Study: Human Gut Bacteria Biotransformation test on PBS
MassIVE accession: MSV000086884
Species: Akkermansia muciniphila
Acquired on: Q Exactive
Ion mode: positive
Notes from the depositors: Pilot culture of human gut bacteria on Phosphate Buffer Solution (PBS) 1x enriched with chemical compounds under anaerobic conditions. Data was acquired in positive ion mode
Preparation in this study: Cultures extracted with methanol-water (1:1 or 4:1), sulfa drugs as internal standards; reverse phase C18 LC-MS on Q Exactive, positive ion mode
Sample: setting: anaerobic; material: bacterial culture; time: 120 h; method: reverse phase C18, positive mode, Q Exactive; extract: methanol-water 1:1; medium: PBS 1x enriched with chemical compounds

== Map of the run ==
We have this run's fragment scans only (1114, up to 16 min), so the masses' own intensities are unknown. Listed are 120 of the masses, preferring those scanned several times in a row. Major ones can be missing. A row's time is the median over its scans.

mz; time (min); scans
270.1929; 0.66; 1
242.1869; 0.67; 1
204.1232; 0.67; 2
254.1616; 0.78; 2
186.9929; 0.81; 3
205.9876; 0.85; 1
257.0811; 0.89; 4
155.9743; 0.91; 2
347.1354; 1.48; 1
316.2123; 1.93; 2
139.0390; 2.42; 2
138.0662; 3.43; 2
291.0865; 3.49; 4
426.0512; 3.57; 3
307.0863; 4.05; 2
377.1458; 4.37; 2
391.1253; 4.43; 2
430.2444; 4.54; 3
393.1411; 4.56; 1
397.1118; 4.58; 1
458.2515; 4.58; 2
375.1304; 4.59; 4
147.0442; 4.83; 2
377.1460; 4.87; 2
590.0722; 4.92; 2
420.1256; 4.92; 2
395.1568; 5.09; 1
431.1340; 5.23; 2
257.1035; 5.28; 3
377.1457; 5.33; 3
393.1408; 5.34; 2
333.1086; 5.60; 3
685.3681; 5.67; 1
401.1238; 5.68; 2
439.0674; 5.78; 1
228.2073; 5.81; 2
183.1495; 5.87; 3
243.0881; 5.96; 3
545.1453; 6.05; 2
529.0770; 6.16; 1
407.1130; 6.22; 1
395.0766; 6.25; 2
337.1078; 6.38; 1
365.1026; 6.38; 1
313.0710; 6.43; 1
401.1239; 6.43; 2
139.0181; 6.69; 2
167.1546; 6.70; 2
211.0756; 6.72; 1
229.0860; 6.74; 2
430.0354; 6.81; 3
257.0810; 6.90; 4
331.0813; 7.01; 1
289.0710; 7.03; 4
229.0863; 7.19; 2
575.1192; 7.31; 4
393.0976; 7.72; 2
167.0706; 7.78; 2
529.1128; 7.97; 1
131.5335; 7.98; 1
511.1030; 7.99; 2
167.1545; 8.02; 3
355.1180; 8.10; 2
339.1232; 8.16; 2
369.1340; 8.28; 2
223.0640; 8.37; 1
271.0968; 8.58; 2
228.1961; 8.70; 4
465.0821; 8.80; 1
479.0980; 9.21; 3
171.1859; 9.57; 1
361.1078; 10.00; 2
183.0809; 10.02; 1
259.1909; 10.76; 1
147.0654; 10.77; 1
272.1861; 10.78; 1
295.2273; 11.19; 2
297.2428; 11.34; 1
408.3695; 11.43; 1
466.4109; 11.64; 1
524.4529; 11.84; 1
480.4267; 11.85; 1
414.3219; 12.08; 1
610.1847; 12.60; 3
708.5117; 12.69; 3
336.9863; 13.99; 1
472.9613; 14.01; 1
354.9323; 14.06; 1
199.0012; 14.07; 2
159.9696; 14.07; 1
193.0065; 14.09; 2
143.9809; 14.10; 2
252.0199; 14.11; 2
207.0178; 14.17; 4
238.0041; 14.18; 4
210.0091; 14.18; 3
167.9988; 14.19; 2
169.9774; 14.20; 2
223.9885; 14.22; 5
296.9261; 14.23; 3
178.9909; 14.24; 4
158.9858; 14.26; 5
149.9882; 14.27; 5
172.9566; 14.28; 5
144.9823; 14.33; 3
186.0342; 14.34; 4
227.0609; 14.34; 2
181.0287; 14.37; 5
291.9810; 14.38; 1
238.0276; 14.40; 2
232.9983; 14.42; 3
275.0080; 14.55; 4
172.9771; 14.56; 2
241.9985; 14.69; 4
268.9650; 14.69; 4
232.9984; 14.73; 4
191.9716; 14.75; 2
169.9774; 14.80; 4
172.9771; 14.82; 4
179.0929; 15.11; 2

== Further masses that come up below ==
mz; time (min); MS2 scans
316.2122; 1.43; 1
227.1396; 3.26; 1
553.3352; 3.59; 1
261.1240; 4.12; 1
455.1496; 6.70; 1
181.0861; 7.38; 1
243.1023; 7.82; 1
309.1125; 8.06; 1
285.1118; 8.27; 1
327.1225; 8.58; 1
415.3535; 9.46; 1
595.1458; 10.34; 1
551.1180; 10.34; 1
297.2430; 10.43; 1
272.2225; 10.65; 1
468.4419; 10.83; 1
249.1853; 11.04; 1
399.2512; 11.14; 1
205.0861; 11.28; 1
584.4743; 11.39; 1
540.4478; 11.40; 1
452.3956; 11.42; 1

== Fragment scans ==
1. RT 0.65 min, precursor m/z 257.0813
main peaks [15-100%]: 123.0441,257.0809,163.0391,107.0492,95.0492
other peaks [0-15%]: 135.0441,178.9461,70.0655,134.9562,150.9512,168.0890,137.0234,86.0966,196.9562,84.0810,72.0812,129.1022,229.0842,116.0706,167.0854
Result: [M+H]+, C15H12O4, O=C1c2ccc(O)cc2OCC1c1ccc(O)cc1, Dihydrodaidzein [level 2].
Peak formulas, by exact mass: 95.0492 = C6H7O+ from *c1ccc(O)cc1 | 107.0492 = C7H7O+ | 123.0441 = C7H7O2+ | 135.0441 = C8H7O2+ | 137.0234 = C7H5O3+ | 163.0391 = C9H7O3+ from *C1COc2cc(O)ccc2C1=O | 257.0809 = C15H13O4+ precursor

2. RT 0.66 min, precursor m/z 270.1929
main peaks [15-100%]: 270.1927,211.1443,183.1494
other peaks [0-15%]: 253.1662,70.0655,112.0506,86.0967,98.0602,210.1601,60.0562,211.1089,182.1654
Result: [M+H]+ of C12H23N5O2; a weak lead is cyclo(L-Leu-Arg), CC(C)CC1NC(=O)C(CCCNC(=N)N)NC1=O or something close to it. Confidence 0.52. Class: Carboxylic acids and derivatives.
Peak formulas, by exact mass: 70.0655 = C4H8N+ | 86.0967 = C5H12N+ | 98.0602 = C5H8NO+ | 112.0506 = C4H6N3O+ | 183.1494 = C10H19N2O+ (loss of C2H5N3O) | 210.1601 = C11H20N3O+ (loss of CH4N2O) | 211.1443 = C11H19N2O2+ (loss of CH5N3) | 253.1662 = C12H21N4O2+ (loss of NH3) | 270.1927 = C12H24N5O2+ precursor
Candidates for C12H23N5O2 [M+H]+, with the chance of each: cyclo(L-Leu-Arg), CC(C)CC1NC(=O)C(CCCNC(=N)N)NC1=O: 0.25 | CCC(C)C1NC(=O)C(CCCNC(=N)N)NC1=O (in silico): 0.07 | other: 0.68

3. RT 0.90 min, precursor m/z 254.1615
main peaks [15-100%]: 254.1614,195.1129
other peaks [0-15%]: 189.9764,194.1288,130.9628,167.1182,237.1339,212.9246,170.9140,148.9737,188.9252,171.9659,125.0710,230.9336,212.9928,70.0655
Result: [M+H]+ of C11H19N5O2; a weak lead is Verpacamide A, NC(N)=NCCCC1NC(=O)C2CCCN2C1=O or something close to it. Confidence 0.69. Class: Carboxylic acids and derivatives.
Peak formulas, by exact mass: 167.1182 = C9H15N2O+ (loss of C2H5N3O) | 194.1288 = C10H16N3O+ (loss of CH4N2O) | 195.1129 = C10H15N2O2+ (loss of CH5N3) | 237.1339 = C11H17N4O2+ (loss of NH3) | 254.1614 = C11H20N5O2+ precursor

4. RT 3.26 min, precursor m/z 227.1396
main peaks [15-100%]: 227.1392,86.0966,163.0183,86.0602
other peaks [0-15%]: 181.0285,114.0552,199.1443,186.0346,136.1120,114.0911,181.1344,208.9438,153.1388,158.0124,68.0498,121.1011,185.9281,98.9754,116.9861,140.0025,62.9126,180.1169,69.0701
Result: [M+H]+ of C11H18N2O3; a weak lead is cyclo(L-Leu-L-4-Hyp), CC(C)CC1NC(=O)C2CC(O)CN2C1=O or something close to it. Confidence 0.64. Class: Carboxylic acids and derivatives.
Peak formulas, by exact mass: 86.0602 = C4H8NO+ | 86.0966 = C5H12N+ | 114.0552 = C5H8NO2+ | 114.0911 = C6H12NO+ | 136.1120 = C9H14N+ (loss of C2H5NO3) | 153.1388 = C9H17N2+ (loss of C2H2O3) | 181.1344 = C10H17N2O+ (loss of CH2O2) | 199.1443 = C10H19N2O2+ (loss of CO) | 227.1392 = C11H19N2O3+ precursor
Candidates for C11H18N2O3 [M+H]+, with the chance of each: cyclo(L-Leu-L-4-Hyp), CC(C)CC1NC(=O)C2CC(O)CN2C1=O: 0.16 | CC(C)CC1NC(=O)C2C(O)CCN2C1=O: 0.16 | CCC(C)C1NC(=O)C2CC(O)CN2C1=O: 0.06 | CC(C)CC1N=C(O)C2CCC(O)N2C1=O: 0.05 | other: 0.57

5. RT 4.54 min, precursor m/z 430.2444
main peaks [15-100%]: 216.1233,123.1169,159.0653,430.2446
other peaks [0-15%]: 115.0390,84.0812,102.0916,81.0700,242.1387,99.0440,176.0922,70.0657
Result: Likely COC(=O)CCC(=O)OCCN1C(C)(C)CC(OC(=O)CCC(=O)OC)CC1(C)C (C21H35NO8, [M+H]+). Confidence 0.77. Class: Carboxylic acids and derivatives.
Peak formulas, by exact mass: 81.0700 = C6H9+ | 84.0812 = C5H10N+ tetrahydropyridinium (piperidine type) | 99.0440 = C5H7O2+ | 102.0916 = C5H12NO+ | 115.0390 = C5H7O3+ from *C(=O)CCC(=O)OC | 123.1169 = C9H15+ | 159.0653 = C7H11O4+ from *CCOC(=O)CCC(=O)OC | 216.1233 = C10H18NO4+ | 242.1387 = C12H20NO4+ | 430.2446 = C21H36NO8+ precursor
Candidates for C21H35NO8 [M+H]+, with the chance of each: COC(=O)CCC(=O)OCCN1C(C)(C)CC(OC(=O)CCC(=O)OC)CC1(C)C: 0.77 | other: 0.23

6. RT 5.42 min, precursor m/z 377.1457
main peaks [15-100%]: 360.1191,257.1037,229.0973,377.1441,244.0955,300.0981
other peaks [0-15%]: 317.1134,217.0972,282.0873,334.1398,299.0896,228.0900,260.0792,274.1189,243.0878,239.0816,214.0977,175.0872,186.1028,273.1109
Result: Likely Riboflavin, Cc1cc2nc3c(=O)[nH]c(=O)nc-3n(CC(O)C(O)C(O)CO)c2cc1C (C17H20N4O6, [M+H]+). Confidence 0.83. Class: Pteridines and derivatives.
Peak formulas, by exact mass: 217.0972 = C12H13N2O2+ | 229.0973 = C13H13N2O2+ | 244.0955 = C12H12N4O2+• | 257.1037 = C13H13N4O2+ from *Cn1c2nc(=O)[nH]c(=O)c-2nc2cc(C)c(C)cc21 | 274.1189 = C14H16N3O3+ | 282.0873 = C15H12N3O3+ | 300.0981 = C15H14N3O4+ (loss of C2H7NO2) | 317.1134 = C16H17N2O5+ (loss of CH4N2O) | 334.1398 = C16H20N3O5+ (loss of HNCO) | 360.1191 = C17H18N3O6+ (loss of NH3) | 377.1441 = C17H21N4O6+ precursor
Candidates for C17H20N4O6 [M+H]+, with the chance of each: Riboflavin, Cc1cc2nc3c(=O)[nH]c(=O)nc-3n(CC(O)C(O)C(O)CO)c2cc1C: 0.83 | other: 0.17

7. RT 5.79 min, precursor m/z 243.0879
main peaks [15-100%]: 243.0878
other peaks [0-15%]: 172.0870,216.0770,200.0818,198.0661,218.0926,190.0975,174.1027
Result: [M+H]+ of lumichrome (C12H10N4O2); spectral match. Cc1cc2nc3nc(O)nc(O)c3nc2cc1C. (Pteridines and derivatives).
Peak formulas, by exact mass: 172.0870 = C10H10N3+ (loss of C2HNO2) | 198.0661 = C11H8N3O+ (loss of CH3NO) | 200.0818 = C11H10N3O+ (loss of HNCO) | 216.0770 = C11H10N3O2+ (loss of HCN) | 243.0878 = C12H11N4O2+ precursor

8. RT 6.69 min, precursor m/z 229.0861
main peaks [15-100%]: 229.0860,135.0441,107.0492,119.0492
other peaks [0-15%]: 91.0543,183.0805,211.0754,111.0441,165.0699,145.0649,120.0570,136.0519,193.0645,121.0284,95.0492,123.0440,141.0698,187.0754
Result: Likely O=C1C=C(C=Cc2ccc(O)cc2)C=C(O)C1 (C14H12O3, [M+H]+). Confidence 0.75.
Peak formulas, by exact mass: 91.0543 = C7H7+ benzyl/tropylium | 107.0492 = C7H7O+ | 111.0441 = C6H7O2+ from *C1=CC(=O)CC(O)=C1 | 119.0492 = C8H7O+ from *C=Cc1ccc(O)cc1 | 135.0441 = C8H7O2+ from *C=CC1=CC(=O)CC(O)=C1 | 145.0649 = C10H9O+ (loss of C4H4O2) | 165.0699 = C13H9+ (loss of CH2O2 + H2O) | 183.0805 = C13H11O+ (loss of CH2O2) | 211.0754 = C14H11O2+ (loss of H2O) | 229.0860 = C14H13O3+ precursor
Candidates for C14H12O3 [M+H]+, with the chance of each: O=C1C=C(C=Cc2ccc(O)cc2)C=C(O)C1: 0.75 | other: 0.25

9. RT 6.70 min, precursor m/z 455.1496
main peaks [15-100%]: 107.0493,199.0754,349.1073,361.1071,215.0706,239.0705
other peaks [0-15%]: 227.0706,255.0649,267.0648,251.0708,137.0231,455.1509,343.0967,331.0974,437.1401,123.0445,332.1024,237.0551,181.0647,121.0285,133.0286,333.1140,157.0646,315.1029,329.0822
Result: [M+H]+, C28H22O6, Oc1ccc(C=Cc2cc(O)cc3c2C(c2cc(O)cc(O)c2)C(c2ccc(O)cc2)O3)cc1, epsilon-viniferin [level 2].
Peak formulas, by exact mass: 107.0493 = C7H7O+ | 123.0445 = C7H7O2+ | 137.0231 = C7H5O3+ | 199.0754 = C13H11O2+ | 215.0706 = C13H11O3+ | 227.0706 = C14H11O3+ | 239.0705 = C15H11O3+ | 251.0708 = C16H11O3+ | 255.0649 = C15H11O4+ | 267.0648 = C16H11O4+ | 343.0967 = C22H15O4+ | 349.1073 = C21H17O5+ | 361.1071 = C22H17O5+ (loss of C6H6O) | 455.1509 = C28H23O6+ precursor

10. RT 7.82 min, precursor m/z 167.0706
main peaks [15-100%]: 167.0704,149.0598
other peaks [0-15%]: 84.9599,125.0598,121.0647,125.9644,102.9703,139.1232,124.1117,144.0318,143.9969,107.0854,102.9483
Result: Likely Paeonol, COc1ccc(C(C)=O)c(O)c1 (C9H10O3, [M+H]+). Confidence 0.80. Class: Organooxygen compounds.
Peak formulas, by exact mass: 121.0647 = C8H9O+ (loss of CH2O2) | 125.0598 = C7H9O2+ (loss of C2H2O) | 149.0598 = C9H9O2+ (loss of H2O) | 167.0704 = C9H11O3+ precursor
Candidates for C9H10O3 [M+H]+, with the chance of each: Paeonol, COc1ccc(C(C)=O)c(O)c1: 0.80 | 2'-Hydroxy-5'-methoxyacetophenone, COc1ccc(O)c(C(C)=O)c1: 0.05 | COc1cccc(O)c1C(C)=O: 0.03 | other: 0.12

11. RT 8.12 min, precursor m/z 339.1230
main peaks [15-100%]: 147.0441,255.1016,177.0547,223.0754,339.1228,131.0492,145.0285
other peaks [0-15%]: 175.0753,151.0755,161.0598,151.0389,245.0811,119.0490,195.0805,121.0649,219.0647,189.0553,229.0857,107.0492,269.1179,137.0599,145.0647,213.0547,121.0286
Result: [M+H]+ of Demethoxycurcumin (C20H18O5); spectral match. C(=CC(=O)CC(=O)C=Cc1ccc(O)c(OC)c1)c1ccc(O)cc1. Class: Phenylpropanoids and polyketides > Diarylheptanoids.
Peak formulas, by exact mass: 107.0492 = C7H7O+ | 119.0490 = C8H7O+ from *C=Cc1ccc(O)cc1 | 121.0286 = C7H5O2+ | 121.0649 = C8H9O+ from *C=Cc1ccc(O)cc1 | 131.0492 = C9H7O+ | 137.0599 = C8H9O2+ | 145.0285 = C9H5O2+ | 145.0647 = C10H9O+ | 147.0441 = C9H7O2+ coumaroyl acylium | 151.0389 = C8H7O3+ | 151.0755 = C9H11O2+ | 161.0598 = C10H9O2+ from *CC(=O)C=Cc1ccc(O)cc1 | 175.0753 = C11H11O2+ | 177.0547 = C10H9O3+ feruloyl acylium | 189.0553 = C11H9O3+ | 195.0805 = C14H11O+ | 213.0547 = C13H9O3+ | 219.0647 = C12H11O4+ from *C(=O)CC(=O)C=Cc1ccc(O)c(OC)c1 | 223.0754 = C15H11O2+ | 229.0857 = C14H13O3+ | 255.1016 = C16H15O3+ (loss of C4H4O2) | 269.1179 = C17H17O3+ (loss of C3H2O2) | 339.1228 = C20H19O5+ precursor

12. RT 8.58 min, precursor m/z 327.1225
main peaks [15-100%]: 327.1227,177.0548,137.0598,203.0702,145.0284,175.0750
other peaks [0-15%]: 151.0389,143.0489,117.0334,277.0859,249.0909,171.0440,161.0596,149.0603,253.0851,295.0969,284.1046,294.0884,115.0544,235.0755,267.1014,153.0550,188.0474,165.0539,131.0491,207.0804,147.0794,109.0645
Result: [M+H]+ of C19H18O5; best candidate, uncertain: 1,5-Bis(4-hydroxy-3-methoxyphenyl)-1,4-pentadien-3-one, COc1cc(C=CC(=O)C=Cc2ccc(O)c(OC)c2)ccc1O. Confidence 0.61. Class: Cinnamic acids and derivatives.
Peak formulas, by exact mass: 115.0544 = C9H7+ | 117.0334 = C8H5O+ | 137.0598 = C8H9O2+ | 143.0489 = C10H7O+ | 145.0284 = C9H5O2+ | 149.0603 = C9H9O2+ | 151.0389 = C8H7O3+ | 161.0596 = C10H9O2+ | 171.0440 = C11H7O2+ | 175.0750 = C11H11O2+ | 177.0548 = C10H9O3+ | 203.0702 = C12H11O3+ | 235.0755 = C16H11O2+ (loss of C3H8O3) | 249.0909 = C17H13O2+ (loss of C2H6O3) | 267.1014 = C17H15O3+ (loss of C2H4O2) | 277.0859 = C18H13O3+ | 295.0969 = C18H15O4+ (loss of CH4O) | 327.1227 = C19H19O5+ precursor
Candidates for C19H18O5 [M+H]+, with the chance of each: 1,5-Bis(4-hydroxy-3-methoxyphenyl)-1,4-pentadien-3-one, COc1cc(C=CC(=O)C=Cc2ccc(O)c(OC)c2)ccc1O: 0.61 | 1,5-bis(2-hydroxy-5-methoxyphenyl)penta-1,4-dien-3-one, COc1ccc(O)c(C=CC(=O)C=Cc2cc(OC)ccc2O)c1: 0.09 | other: 0.30

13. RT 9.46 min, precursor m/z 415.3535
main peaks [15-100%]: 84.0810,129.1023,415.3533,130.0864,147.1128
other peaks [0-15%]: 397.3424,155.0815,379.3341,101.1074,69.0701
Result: [M+H]+ of C23H46N2O4; a weak lead is CCCCCCCCCCCCCCC(O)CC(=O)NC(CCCCN)C(=O)O or something close to it. Confidence 0.55. Class: Carboxylic acids and derivatives.
Peak formulas, by exact mass: 84.0810 = C5H10N+ | 129.1023 = C6H13N2O+ | 130.0864 = C6H12NO2+ | 147.1128 = C6H15N2O2+ | 155.0815 = C7H11N2O2+ | 397.3424 = C23H45N2O3+ (loss of H2O) | 415.3533 = C23H47N2O4+ precursor

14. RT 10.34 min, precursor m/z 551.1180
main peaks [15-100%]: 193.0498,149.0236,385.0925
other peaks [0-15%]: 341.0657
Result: Likely O=C(O)c1ccc(C(=O)OCCOC(=O)c2ccc(C(=O)OCCOC(=O)c3ccc(C(=O)O)cc3)cc2)cc1 (C28H22O12, [M+H]+). Confidence 0.74. Class: Carboxylic acids and derivatives.
Peak formulas, by exact mass: 149.0236 = C8H5O3+ from *C(=O)c1ccc(C(=O)O)cc1 | 193.0498 = C10H9O4+ from *CCOC(=O)c1ccc(C(=O)O)cc1 | 385.0925 = C20H17O8+ from *CCOC(=O)c1ccc(C(=O)OCCOC(=O)c2ccc(C(=O)O)cc2)cc1
Candidates for C28H22O12 [M+H]+, with the chance of each: O=C(O)c1ccc(C(=O)OCCOC(=O)c2ccc(C(=O)OCCOC(=O)c3ccc(C(=O)O)cc3)cc2)cc1: 0.74 | other: 0.26

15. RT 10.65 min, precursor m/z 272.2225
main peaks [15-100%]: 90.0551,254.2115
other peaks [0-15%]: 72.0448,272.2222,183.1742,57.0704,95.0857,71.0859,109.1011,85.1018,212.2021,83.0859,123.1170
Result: [M+H]+ of C15H29NO3; probably 3-(dodecanoylamino)propanoic acid, CCCCCCCCCCCC(=O)NCCC(=O)O or a near isomer. Confidence 0.71. Class: Fatty Acyls.
Peak formulas, by exact mass: 57.0704 = C4H9+ | 71.0859 = C5H11+ | 72.0448 = C3H6NO+ | 85.1018 = C6H13+ | 90.0551 = C3H8NO2+ | 95.0857 = C7H11+ | 109.1011 = C8H13+ | 183.1742 = C12H23O+ (loss of C3H7NO2) | 254.2115 = C15H28NO2+ (loss of H2O) | 272.2222 = C15H30NO3+ precursor

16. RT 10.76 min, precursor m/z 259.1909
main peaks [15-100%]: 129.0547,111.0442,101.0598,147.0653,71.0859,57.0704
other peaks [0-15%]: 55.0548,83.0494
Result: [M+H]+ of C14H26O4; probably Mono(2-ethylhexyl) adipate, CCCCC(CC)COC(=O)CCCCC(=O)O or a near isomer. Confidence 0.83. Class: Fatty Acyls.
Peak formulas, by exact mass: 55.0548 = C4H7+ | 57.0704 = C4H9+ | 71.0859 = C5H11+ | 83.0494 = C5H7O+ | 101.0598 = C5H9O2+ | 111.0442 = C6H7O2+ | 129.0547 = C6H9O3+ | 147.0653 = C6H11O4+
Candidates for C14H26O4 [M+H]+, with the chance of each: Mono(2-ethylhexyl) adipate, CCCCC(CC)COC(=O)CCCCC(=O)O: 0.40 | Diisobutyl adipate, CC(C)COC(=O)CCCCC(=O)OCC(C)C: 0.04 | other: 0.56

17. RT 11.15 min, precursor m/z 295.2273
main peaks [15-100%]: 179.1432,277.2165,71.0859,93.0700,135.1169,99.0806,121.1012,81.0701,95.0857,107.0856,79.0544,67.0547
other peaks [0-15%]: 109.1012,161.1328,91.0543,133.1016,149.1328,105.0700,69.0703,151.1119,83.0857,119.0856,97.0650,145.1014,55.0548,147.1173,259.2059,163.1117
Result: [M+H]+ of FA 18:3;O, C18H30O3; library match, given at the level the spectrum supports.
Peak formulas, by exact mass: 55.0548 = C4H7+ | 67.0547 = C5H7+ | 69.0703 = C5H9+ | 71.0859 = C5H11+ | 79.0544 = C6H7+ | 81.0701 = C6H9+ | 83.0857 = C6H11+ | 91.0543 = C7H7+ | 93.0700 = C7H9+ | 95.0857 = C7H11+ | 97.0650 = C6H9O+ | 99.0806 = C6H11O+ | 105.0700 = C8H9+ | 107.0856 = C8H11+ | 109.1012 = C8H13+ | 119.0856 = C9H11+ | 121.1012 = C9H13+ | 133.1016 = C10H13+ | 135.1169 = C10H15+ | 145.1014 = C11H13+ | 147.1173 = C11H15+ | 149.1328 = C11H17+ | 151.1119 = C10H15O+ | 161.1328 = C12H17+ | 163.1117 = C11H15O+ | 179.1432 = C12H19O+ | 277.2165 = C18H29O2+ (loss of H2O)

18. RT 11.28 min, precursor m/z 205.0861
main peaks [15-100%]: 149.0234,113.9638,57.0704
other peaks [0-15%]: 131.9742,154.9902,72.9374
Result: Likely Monobutyl phthalate, CCCCOC(=O)c1ccccc1C(=O)O (C12H14O4, [M+H-H2O]+). Confidence 0.74. Class: Benzene and substituted derivatives.
Peak formulas, by exact mass: 57.0704 = C4H9+ from *CCCC | 149.0234 = C8H5O3+ from *C(=O)c1ccccc1C(=O)O
Candidates for C12H14O4 [M+H-H2O]+, with the chance of each: Monobutyl phthalate, CCCCOC(=O)c1ccccc1C(=O)O: 0.74 | other: 0.26

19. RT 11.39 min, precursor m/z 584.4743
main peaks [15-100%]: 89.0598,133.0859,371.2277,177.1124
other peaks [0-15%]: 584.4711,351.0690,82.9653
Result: [M+NH4]+ of C30H62O9; a weak lead is CCCCCCCCCCCCCCOCCOCCOCCOCCOCCOCCOCCOCCO or something close to it. Confidence 0.60. Class: Organooxygen compounds.
Peak formulas, by exact mass: 89.0598 = C4H9O2+ | 133.0859 = C6H13O3+ | 177.1124 = C8H17O4+ | 371.2277 = C16H35O9+ | 584.4711 = C30H66NO9+ precursor

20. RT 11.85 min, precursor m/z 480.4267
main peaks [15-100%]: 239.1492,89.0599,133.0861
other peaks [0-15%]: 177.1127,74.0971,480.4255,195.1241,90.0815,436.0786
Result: [M+NH4]+ of C26H54O6; a weak lead is 2-[2-[2-[2-(2-hexadecoxyethoxy)ethoxy]ethoxy]ethoxy]ethanol, CCCCCCCCCCCCCCCCOCCOCCOCCOCCOCCO or something close to it. Confidence 0.55.
Peak formulas, by exact mass: 239.1492 = C10H23O6+ | 480.4255 = C26H58NO6+ precursor

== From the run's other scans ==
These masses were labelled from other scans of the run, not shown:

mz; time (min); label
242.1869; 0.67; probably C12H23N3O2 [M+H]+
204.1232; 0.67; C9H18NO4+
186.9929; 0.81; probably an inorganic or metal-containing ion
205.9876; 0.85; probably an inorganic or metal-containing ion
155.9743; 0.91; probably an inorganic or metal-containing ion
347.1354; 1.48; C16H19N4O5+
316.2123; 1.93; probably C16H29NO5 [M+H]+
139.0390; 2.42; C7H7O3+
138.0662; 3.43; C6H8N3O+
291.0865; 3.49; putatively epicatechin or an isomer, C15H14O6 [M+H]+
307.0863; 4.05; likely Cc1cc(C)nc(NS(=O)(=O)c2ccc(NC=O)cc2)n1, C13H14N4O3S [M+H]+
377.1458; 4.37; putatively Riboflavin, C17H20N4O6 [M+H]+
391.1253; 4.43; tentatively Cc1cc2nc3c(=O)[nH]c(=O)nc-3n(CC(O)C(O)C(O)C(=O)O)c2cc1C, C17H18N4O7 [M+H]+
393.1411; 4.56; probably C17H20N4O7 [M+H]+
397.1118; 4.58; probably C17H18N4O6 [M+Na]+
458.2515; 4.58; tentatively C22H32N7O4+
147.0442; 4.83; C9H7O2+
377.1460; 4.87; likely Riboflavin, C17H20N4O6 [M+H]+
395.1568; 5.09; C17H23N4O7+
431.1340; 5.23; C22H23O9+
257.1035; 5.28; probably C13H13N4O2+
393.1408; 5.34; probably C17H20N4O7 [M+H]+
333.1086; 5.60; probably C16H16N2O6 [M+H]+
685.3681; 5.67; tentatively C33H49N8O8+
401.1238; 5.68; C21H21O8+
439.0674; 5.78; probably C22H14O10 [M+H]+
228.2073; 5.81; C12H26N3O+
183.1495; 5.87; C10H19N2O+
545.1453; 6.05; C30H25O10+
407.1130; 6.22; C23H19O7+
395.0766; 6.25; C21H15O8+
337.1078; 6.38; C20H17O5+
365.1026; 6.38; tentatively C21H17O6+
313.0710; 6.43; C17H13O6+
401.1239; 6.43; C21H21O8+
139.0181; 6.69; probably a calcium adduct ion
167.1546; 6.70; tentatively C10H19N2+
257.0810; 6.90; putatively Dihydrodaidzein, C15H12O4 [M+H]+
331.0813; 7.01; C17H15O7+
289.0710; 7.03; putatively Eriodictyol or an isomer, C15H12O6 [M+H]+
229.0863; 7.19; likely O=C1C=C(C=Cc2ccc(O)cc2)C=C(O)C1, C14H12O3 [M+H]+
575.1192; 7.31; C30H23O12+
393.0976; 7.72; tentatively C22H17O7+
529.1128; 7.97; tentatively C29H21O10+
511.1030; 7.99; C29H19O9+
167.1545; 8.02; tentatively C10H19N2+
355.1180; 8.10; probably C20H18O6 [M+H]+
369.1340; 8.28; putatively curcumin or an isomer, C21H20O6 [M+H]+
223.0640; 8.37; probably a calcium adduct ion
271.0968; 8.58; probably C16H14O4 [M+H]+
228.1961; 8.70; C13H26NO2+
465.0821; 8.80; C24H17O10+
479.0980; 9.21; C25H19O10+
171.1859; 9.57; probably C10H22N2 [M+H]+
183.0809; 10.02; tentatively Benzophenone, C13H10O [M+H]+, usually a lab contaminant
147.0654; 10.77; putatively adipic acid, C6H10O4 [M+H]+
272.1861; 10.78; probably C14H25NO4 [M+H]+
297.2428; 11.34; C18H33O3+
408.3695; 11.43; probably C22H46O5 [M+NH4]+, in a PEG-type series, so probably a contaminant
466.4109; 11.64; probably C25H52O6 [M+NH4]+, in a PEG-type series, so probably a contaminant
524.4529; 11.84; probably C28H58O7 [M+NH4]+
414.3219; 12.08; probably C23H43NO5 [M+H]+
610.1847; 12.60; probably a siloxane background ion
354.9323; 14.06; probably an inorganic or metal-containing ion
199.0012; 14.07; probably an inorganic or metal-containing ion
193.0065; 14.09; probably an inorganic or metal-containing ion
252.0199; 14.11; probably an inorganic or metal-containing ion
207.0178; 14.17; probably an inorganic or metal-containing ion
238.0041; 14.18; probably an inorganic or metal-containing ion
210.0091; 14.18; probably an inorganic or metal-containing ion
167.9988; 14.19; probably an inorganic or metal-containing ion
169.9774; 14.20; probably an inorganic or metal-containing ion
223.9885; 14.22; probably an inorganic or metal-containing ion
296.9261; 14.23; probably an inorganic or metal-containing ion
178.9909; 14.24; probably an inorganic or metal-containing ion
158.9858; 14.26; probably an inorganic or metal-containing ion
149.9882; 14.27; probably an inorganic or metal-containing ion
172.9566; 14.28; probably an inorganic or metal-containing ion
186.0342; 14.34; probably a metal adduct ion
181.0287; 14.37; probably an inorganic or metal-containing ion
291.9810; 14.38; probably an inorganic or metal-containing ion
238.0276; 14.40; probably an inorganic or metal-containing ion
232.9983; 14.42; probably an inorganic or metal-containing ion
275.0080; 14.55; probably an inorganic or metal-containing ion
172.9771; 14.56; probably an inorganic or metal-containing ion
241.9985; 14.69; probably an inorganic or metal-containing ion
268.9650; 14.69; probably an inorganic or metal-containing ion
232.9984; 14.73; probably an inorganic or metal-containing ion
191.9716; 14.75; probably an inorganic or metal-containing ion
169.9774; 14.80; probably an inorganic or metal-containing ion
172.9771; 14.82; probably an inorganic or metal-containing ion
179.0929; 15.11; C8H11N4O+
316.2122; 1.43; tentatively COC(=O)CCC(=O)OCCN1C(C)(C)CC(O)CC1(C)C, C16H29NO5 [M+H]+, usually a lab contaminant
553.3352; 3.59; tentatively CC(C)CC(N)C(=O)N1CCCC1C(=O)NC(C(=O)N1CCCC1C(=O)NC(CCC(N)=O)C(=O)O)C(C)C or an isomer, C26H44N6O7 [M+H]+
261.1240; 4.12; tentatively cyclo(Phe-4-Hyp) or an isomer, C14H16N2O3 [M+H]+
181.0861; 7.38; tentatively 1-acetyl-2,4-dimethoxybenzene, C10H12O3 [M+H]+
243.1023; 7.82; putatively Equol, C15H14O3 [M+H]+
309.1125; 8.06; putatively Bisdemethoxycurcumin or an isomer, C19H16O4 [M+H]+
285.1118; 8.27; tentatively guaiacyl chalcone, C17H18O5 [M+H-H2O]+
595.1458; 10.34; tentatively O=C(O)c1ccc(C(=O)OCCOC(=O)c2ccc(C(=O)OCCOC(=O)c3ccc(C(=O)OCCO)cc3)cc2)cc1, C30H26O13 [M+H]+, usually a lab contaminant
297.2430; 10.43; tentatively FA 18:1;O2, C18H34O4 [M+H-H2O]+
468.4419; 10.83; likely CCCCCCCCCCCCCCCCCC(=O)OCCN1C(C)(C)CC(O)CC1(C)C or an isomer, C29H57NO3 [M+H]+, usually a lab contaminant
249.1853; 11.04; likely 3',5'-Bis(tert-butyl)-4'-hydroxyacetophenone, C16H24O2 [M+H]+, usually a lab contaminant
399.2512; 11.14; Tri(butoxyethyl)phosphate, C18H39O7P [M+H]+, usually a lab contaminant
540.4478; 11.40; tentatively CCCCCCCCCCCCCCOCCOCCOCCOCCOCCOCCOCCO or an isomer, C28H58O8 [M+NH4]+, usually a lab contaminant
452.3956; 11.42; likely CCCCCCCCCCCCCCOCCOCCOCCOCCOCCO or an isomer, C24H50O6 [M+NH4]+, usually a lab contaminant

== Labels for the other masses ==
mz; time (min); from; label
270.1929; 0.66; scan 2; tentatively cyclo(L-Leu-Arg) or an isomer, C12H23N5O2 [M+H]+
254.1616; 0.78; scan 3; tentatively Verpacamide A or an isomer, C11H19N5O2 [M+H]+
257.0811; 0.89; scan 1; putatively Dihydrodaidzein, C15H12O4 [M+H]+
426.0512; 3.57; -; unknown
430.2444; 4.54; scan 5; likely COC(=O)CCC(=O)OCCN1C(C)(C)CC(OC(=O)CCC(=O)OC)CC1(C)C, C21H35NO8 [M+H]+, usually a lab contaminant
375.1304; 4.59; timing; probably [M+H-H2O]+ of the molecule that gives 393.1411 (C17H20N4O7)
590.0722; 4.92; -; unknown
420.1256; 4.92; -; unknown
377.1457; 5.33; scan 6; likely Riboflavin, C17H20N4O6 [M+H]+
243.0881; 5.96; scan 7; putatively lumichrome, C12H10N4O2 [M+H]+
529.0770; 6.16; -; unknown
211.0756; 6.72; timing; probably [M+H-H2O]+ of the molecule that gives 229.0860 (likely O=C1C=C(C=Cc2ccc(O)cc2)C=C(O)C1)
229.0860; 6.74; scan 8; likely O=C1C=C(C=Cc2ccc(O)cc2)C=C(O)C1, C14H12O3 [M+H]+
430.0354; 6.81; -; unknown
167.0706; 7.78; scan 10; likely Paeonol, C9H10O3 [M+H]+
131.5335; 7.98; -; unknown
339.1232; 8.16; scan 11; putatively Demethoxycurcumin, C20H18O5 [M+H]+
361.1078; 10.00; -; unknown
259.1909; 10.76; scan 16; likely Mono(2-ethylhexyl) adipate or an isomer, C14H26O4 [M+H]+, usually a lab contaminant
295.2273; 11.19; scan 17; putatively FA 18:3;O, C18H30O3 [M+H]+
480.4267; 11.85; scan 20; tentatively 2-[2-[2-[2-(2-hexadecoxyethoxy)ethoxy]ethoxy]ethoxy]ethanol or an isomer, C26H54O6 [M+NH4]+, usually a lab contaminant
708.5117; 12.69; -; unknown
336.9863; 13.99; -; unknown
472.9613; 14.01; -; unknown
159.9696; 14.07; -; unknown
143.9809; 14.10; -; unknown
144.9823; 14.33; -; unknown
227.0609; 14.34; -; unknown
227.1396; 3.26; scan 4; tentatively cyclo(L-Leu-L-4-Hyp) or an isomer, C11H18N2O3 [M+H]+
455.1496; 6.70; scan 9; putatively epsilon-viniferin, C28H22O6 [M+H]+
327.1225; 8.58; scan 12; tentatively 1,5-Bis(4-hydroxy-3-methoxyphenyl)-1,4-pentadien-3-one, C19H18O5 [M+H]+
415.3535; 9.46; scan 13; tentatively CCCCCCCCCCCCCCC(O)CC(=O)NC(CCCCN)C(=O)O or an isomer, C23H46N2O4 [M+H]+
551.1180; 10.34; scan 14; likely O=C(O)c1ccc(C(=O)OCCOC(=O)c2ccc(C(=O)OCCOC(=O)c3ccc(C(=O)O)cc3)cc2)cc1, C28H22O12 [M+H]+, usually a lab contaminant
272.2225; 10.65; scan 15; likely 3-(dodecanoylamino)propanoic acid or an isomer, C15H29NO3 [M+H]+
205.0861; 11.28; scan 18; likely Monobutyl phthalate, C12H14O4 [M+H-H2O]+, usually a lab contaminant
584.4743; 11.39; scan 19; tentatively CCCCCCCCCCCCCCOCCOCCOCCOCCOCCOCCOCCOCCO or an isomer, C30H62O9 [M+NH4]+, usually a lab contaminant

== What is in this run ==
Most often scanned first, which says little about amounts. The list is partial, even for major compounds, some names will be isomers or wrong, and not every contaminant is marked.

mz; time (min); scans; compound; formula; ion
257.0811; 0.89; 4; putatively Dihydrodaidzein; C15H12O4; [M+H]+
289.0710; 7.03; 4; putatively Eriodictyol or an isomer; C15H12O6; [M+H]+
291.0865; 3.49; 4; putatively epicatechin or an isomer; C15H14O6; [M+H]+
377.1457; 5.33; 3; likely Riboflavin; C17H20N4O6; [M+H]+
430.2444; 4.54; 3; likely COC(=O)CCC(=O)OCCN1C(C)(C)CC(OC(=O)CCC(=O)OC)CC1(C)C, usually a lab contaminant; C21H35NO8; [M+H]+
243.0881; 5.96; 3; putatively lumichrome; C12H10N4O2; [M+H]+
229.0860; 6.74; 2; likely O=C1C=C(C=Cc2ccc(O)cc2)C=C(O)C1; C14H12O3; [M+H]+
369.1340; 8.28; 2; putatively curcumin or an isomer; C21H20O6; [M+H]+
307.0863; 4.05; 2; likely Cc1cc(C)nc(NS(=O)(=O)c2ccc(NC=O)cc2)n1; C13H14N4O3S; [M+H]+
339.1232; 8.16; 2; putatively Demethoxycurcumin; C20H18O5; [M+H]+
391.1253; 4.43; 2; tentatively Cc1cc2nc3c(=O)[nH]c(=O)nc-3n(CC(O)C(O)C(O)C(=O)O)c2cc1C; C17H18N4O7; [M+H]+
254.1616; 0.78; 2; tentatively Verpacamide A or an isomer; C11H19N5O2; [M+H]+
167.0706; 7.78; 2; likely Paeonol; C9H10O3; [M+H]+
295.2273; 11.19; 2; putatively FA 18:3;O; C18H30O3; [M+H]+
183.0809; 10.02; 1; tentatively Benzophenone, usually a lab contaminant; C13H10O; [M+H]+
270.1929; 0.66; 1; tentatively cyclo(L-Leu-Arg) or an isomer; C12H23N5O2; [M+H]+
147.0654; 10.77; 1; putatively adipic acid; C6H10O4; [M+H]+
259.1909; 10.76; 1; likely Mono(2-ethylhexyl) adipate or an isomer, usually a lab contaminant; C14H26O4; [M+H]+
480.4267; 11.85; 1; tentatively 2-[2-[2-[2-(2-hexadecoxyethoxy)ethoxy]ethoxy]ethoxy]ethanol or an isomer, usually a lab contaminant; C26H54O6; [M+NH4]+
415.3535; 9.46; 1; tentatively CCCCCCCCCCCCCCC(O)CC(=O)NC(CCCCN)C(=O)O or an isomer; C23H46N2O4; [M+H]+
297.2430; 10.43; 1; tentatively FA 18:1;O2; C18H34O4; [M+H-H2O]+
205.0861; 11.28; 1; likely Monobutyl phthalate, usually a lab contaminant; C12H14O4; [M+H-H2O]+
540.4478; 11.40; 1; tentatively CCCCCCCCCCCCCCOCCOCCOCCOCCOCCOCCOCCO or an isomer, usually a lab contaminant; C28H58O8; [M+NH4]+
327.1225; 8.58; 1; tentatively 1,5-Bis(4-hydroxy-3-methoxyphenyl)-1,4-pentadien-3-one; C19H18O5; [M+H]+
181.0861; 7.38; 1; tentatively 1-acetyl-2,4-dimethoxybenzene; C10H12O3; [M+H]+
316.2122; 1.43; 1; tentatively COC(=O)CCC(=O)OCCN1C(C)(C)CC(O)CC1(C)C, usually a lab contaminant; C16H29NO5; [M+H]+
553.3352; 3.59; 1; tentatively CC(C)CC(N)C(=O)N1CCCC1C(=O)NC(C(=O)N1CCCC1C(=O)NC(CCC(N)=O)C(=O)O)C(C)C or an isomer; C26H44N6O7; [M+H]+
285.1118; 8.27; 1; tentatively guaiacyl chalcone; C17H18O5; [M+H-H2O]+
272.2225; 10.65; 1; likely 3-(dodecanoylamino)propanoic acid or an isomer; C15H29NO3; [M+H]+
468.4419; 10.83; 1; likely CCCCCCCCCCCCCCCCCC(=O)OCCN1C(C)(C)CC(O)CC1(C)C or an isomer, usually a lab contaminant; C29H57NO3; [M+H]+
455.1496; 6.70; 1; putatively epsilon-viniferin; C28H22O6; [M+H]+
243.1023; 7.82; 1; putatively Equol; C15H14O3; [M+H]+
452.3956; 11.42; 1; likely CCCCCCCCCCCCCCOCCOCCOCCOCCOCCO or an isomer, usually a lab contaminant; C24H50O6; [M+NH4]+
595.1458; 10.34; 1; tentatively O=C(O)c1ccc(C(=O)OCCOC(=O)c2ccc(C(=O)OCCOC(=O)c3ccc(C(=O)OCCO)cc3)cc2)cc1, usually a lab contaminant; C30H26O13; [M+H]+
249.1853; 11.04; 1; likely 3',5'-Bis(tert-butyl)-4'-hydroxyacetophenone, usually a lab contaminant; C16H24O2; [M+H]+
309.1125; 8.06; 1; putatively Bisdemethoxycurcumin or an isomer; C19H16O4; [M+H]+
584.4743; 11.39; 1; tentatively CCCCCCCCCCCCCCOCCOCCOCCOCCOCCOCCOCCOCCO or an isomer, usually a lab contaminant; C30H62O9; [M+NH4]+
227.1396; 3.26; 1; tentatively cyclo(L-Leu-L-4-Hyp) or an isomer; C11H18N2O3; [M+H]+
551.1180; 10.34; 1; likely O=C(O)c1ccc(C(=O)OCCOC(=O)c2ccc(C(=O)OCCOC(=O)c3ccc(C(=O)O)cc3)cc2)cc1, usually a lab contaminant; C28H22O12; [M+H]+
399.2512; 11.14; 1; Tri(butoxyethyl)phosphate, usually a lab contaminant; C18H39O7P; [M+H]+
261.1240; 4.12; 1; tentatively cyclo(Phe-4-Hyp) or an isomer; C14H16N2O3; [M+H]+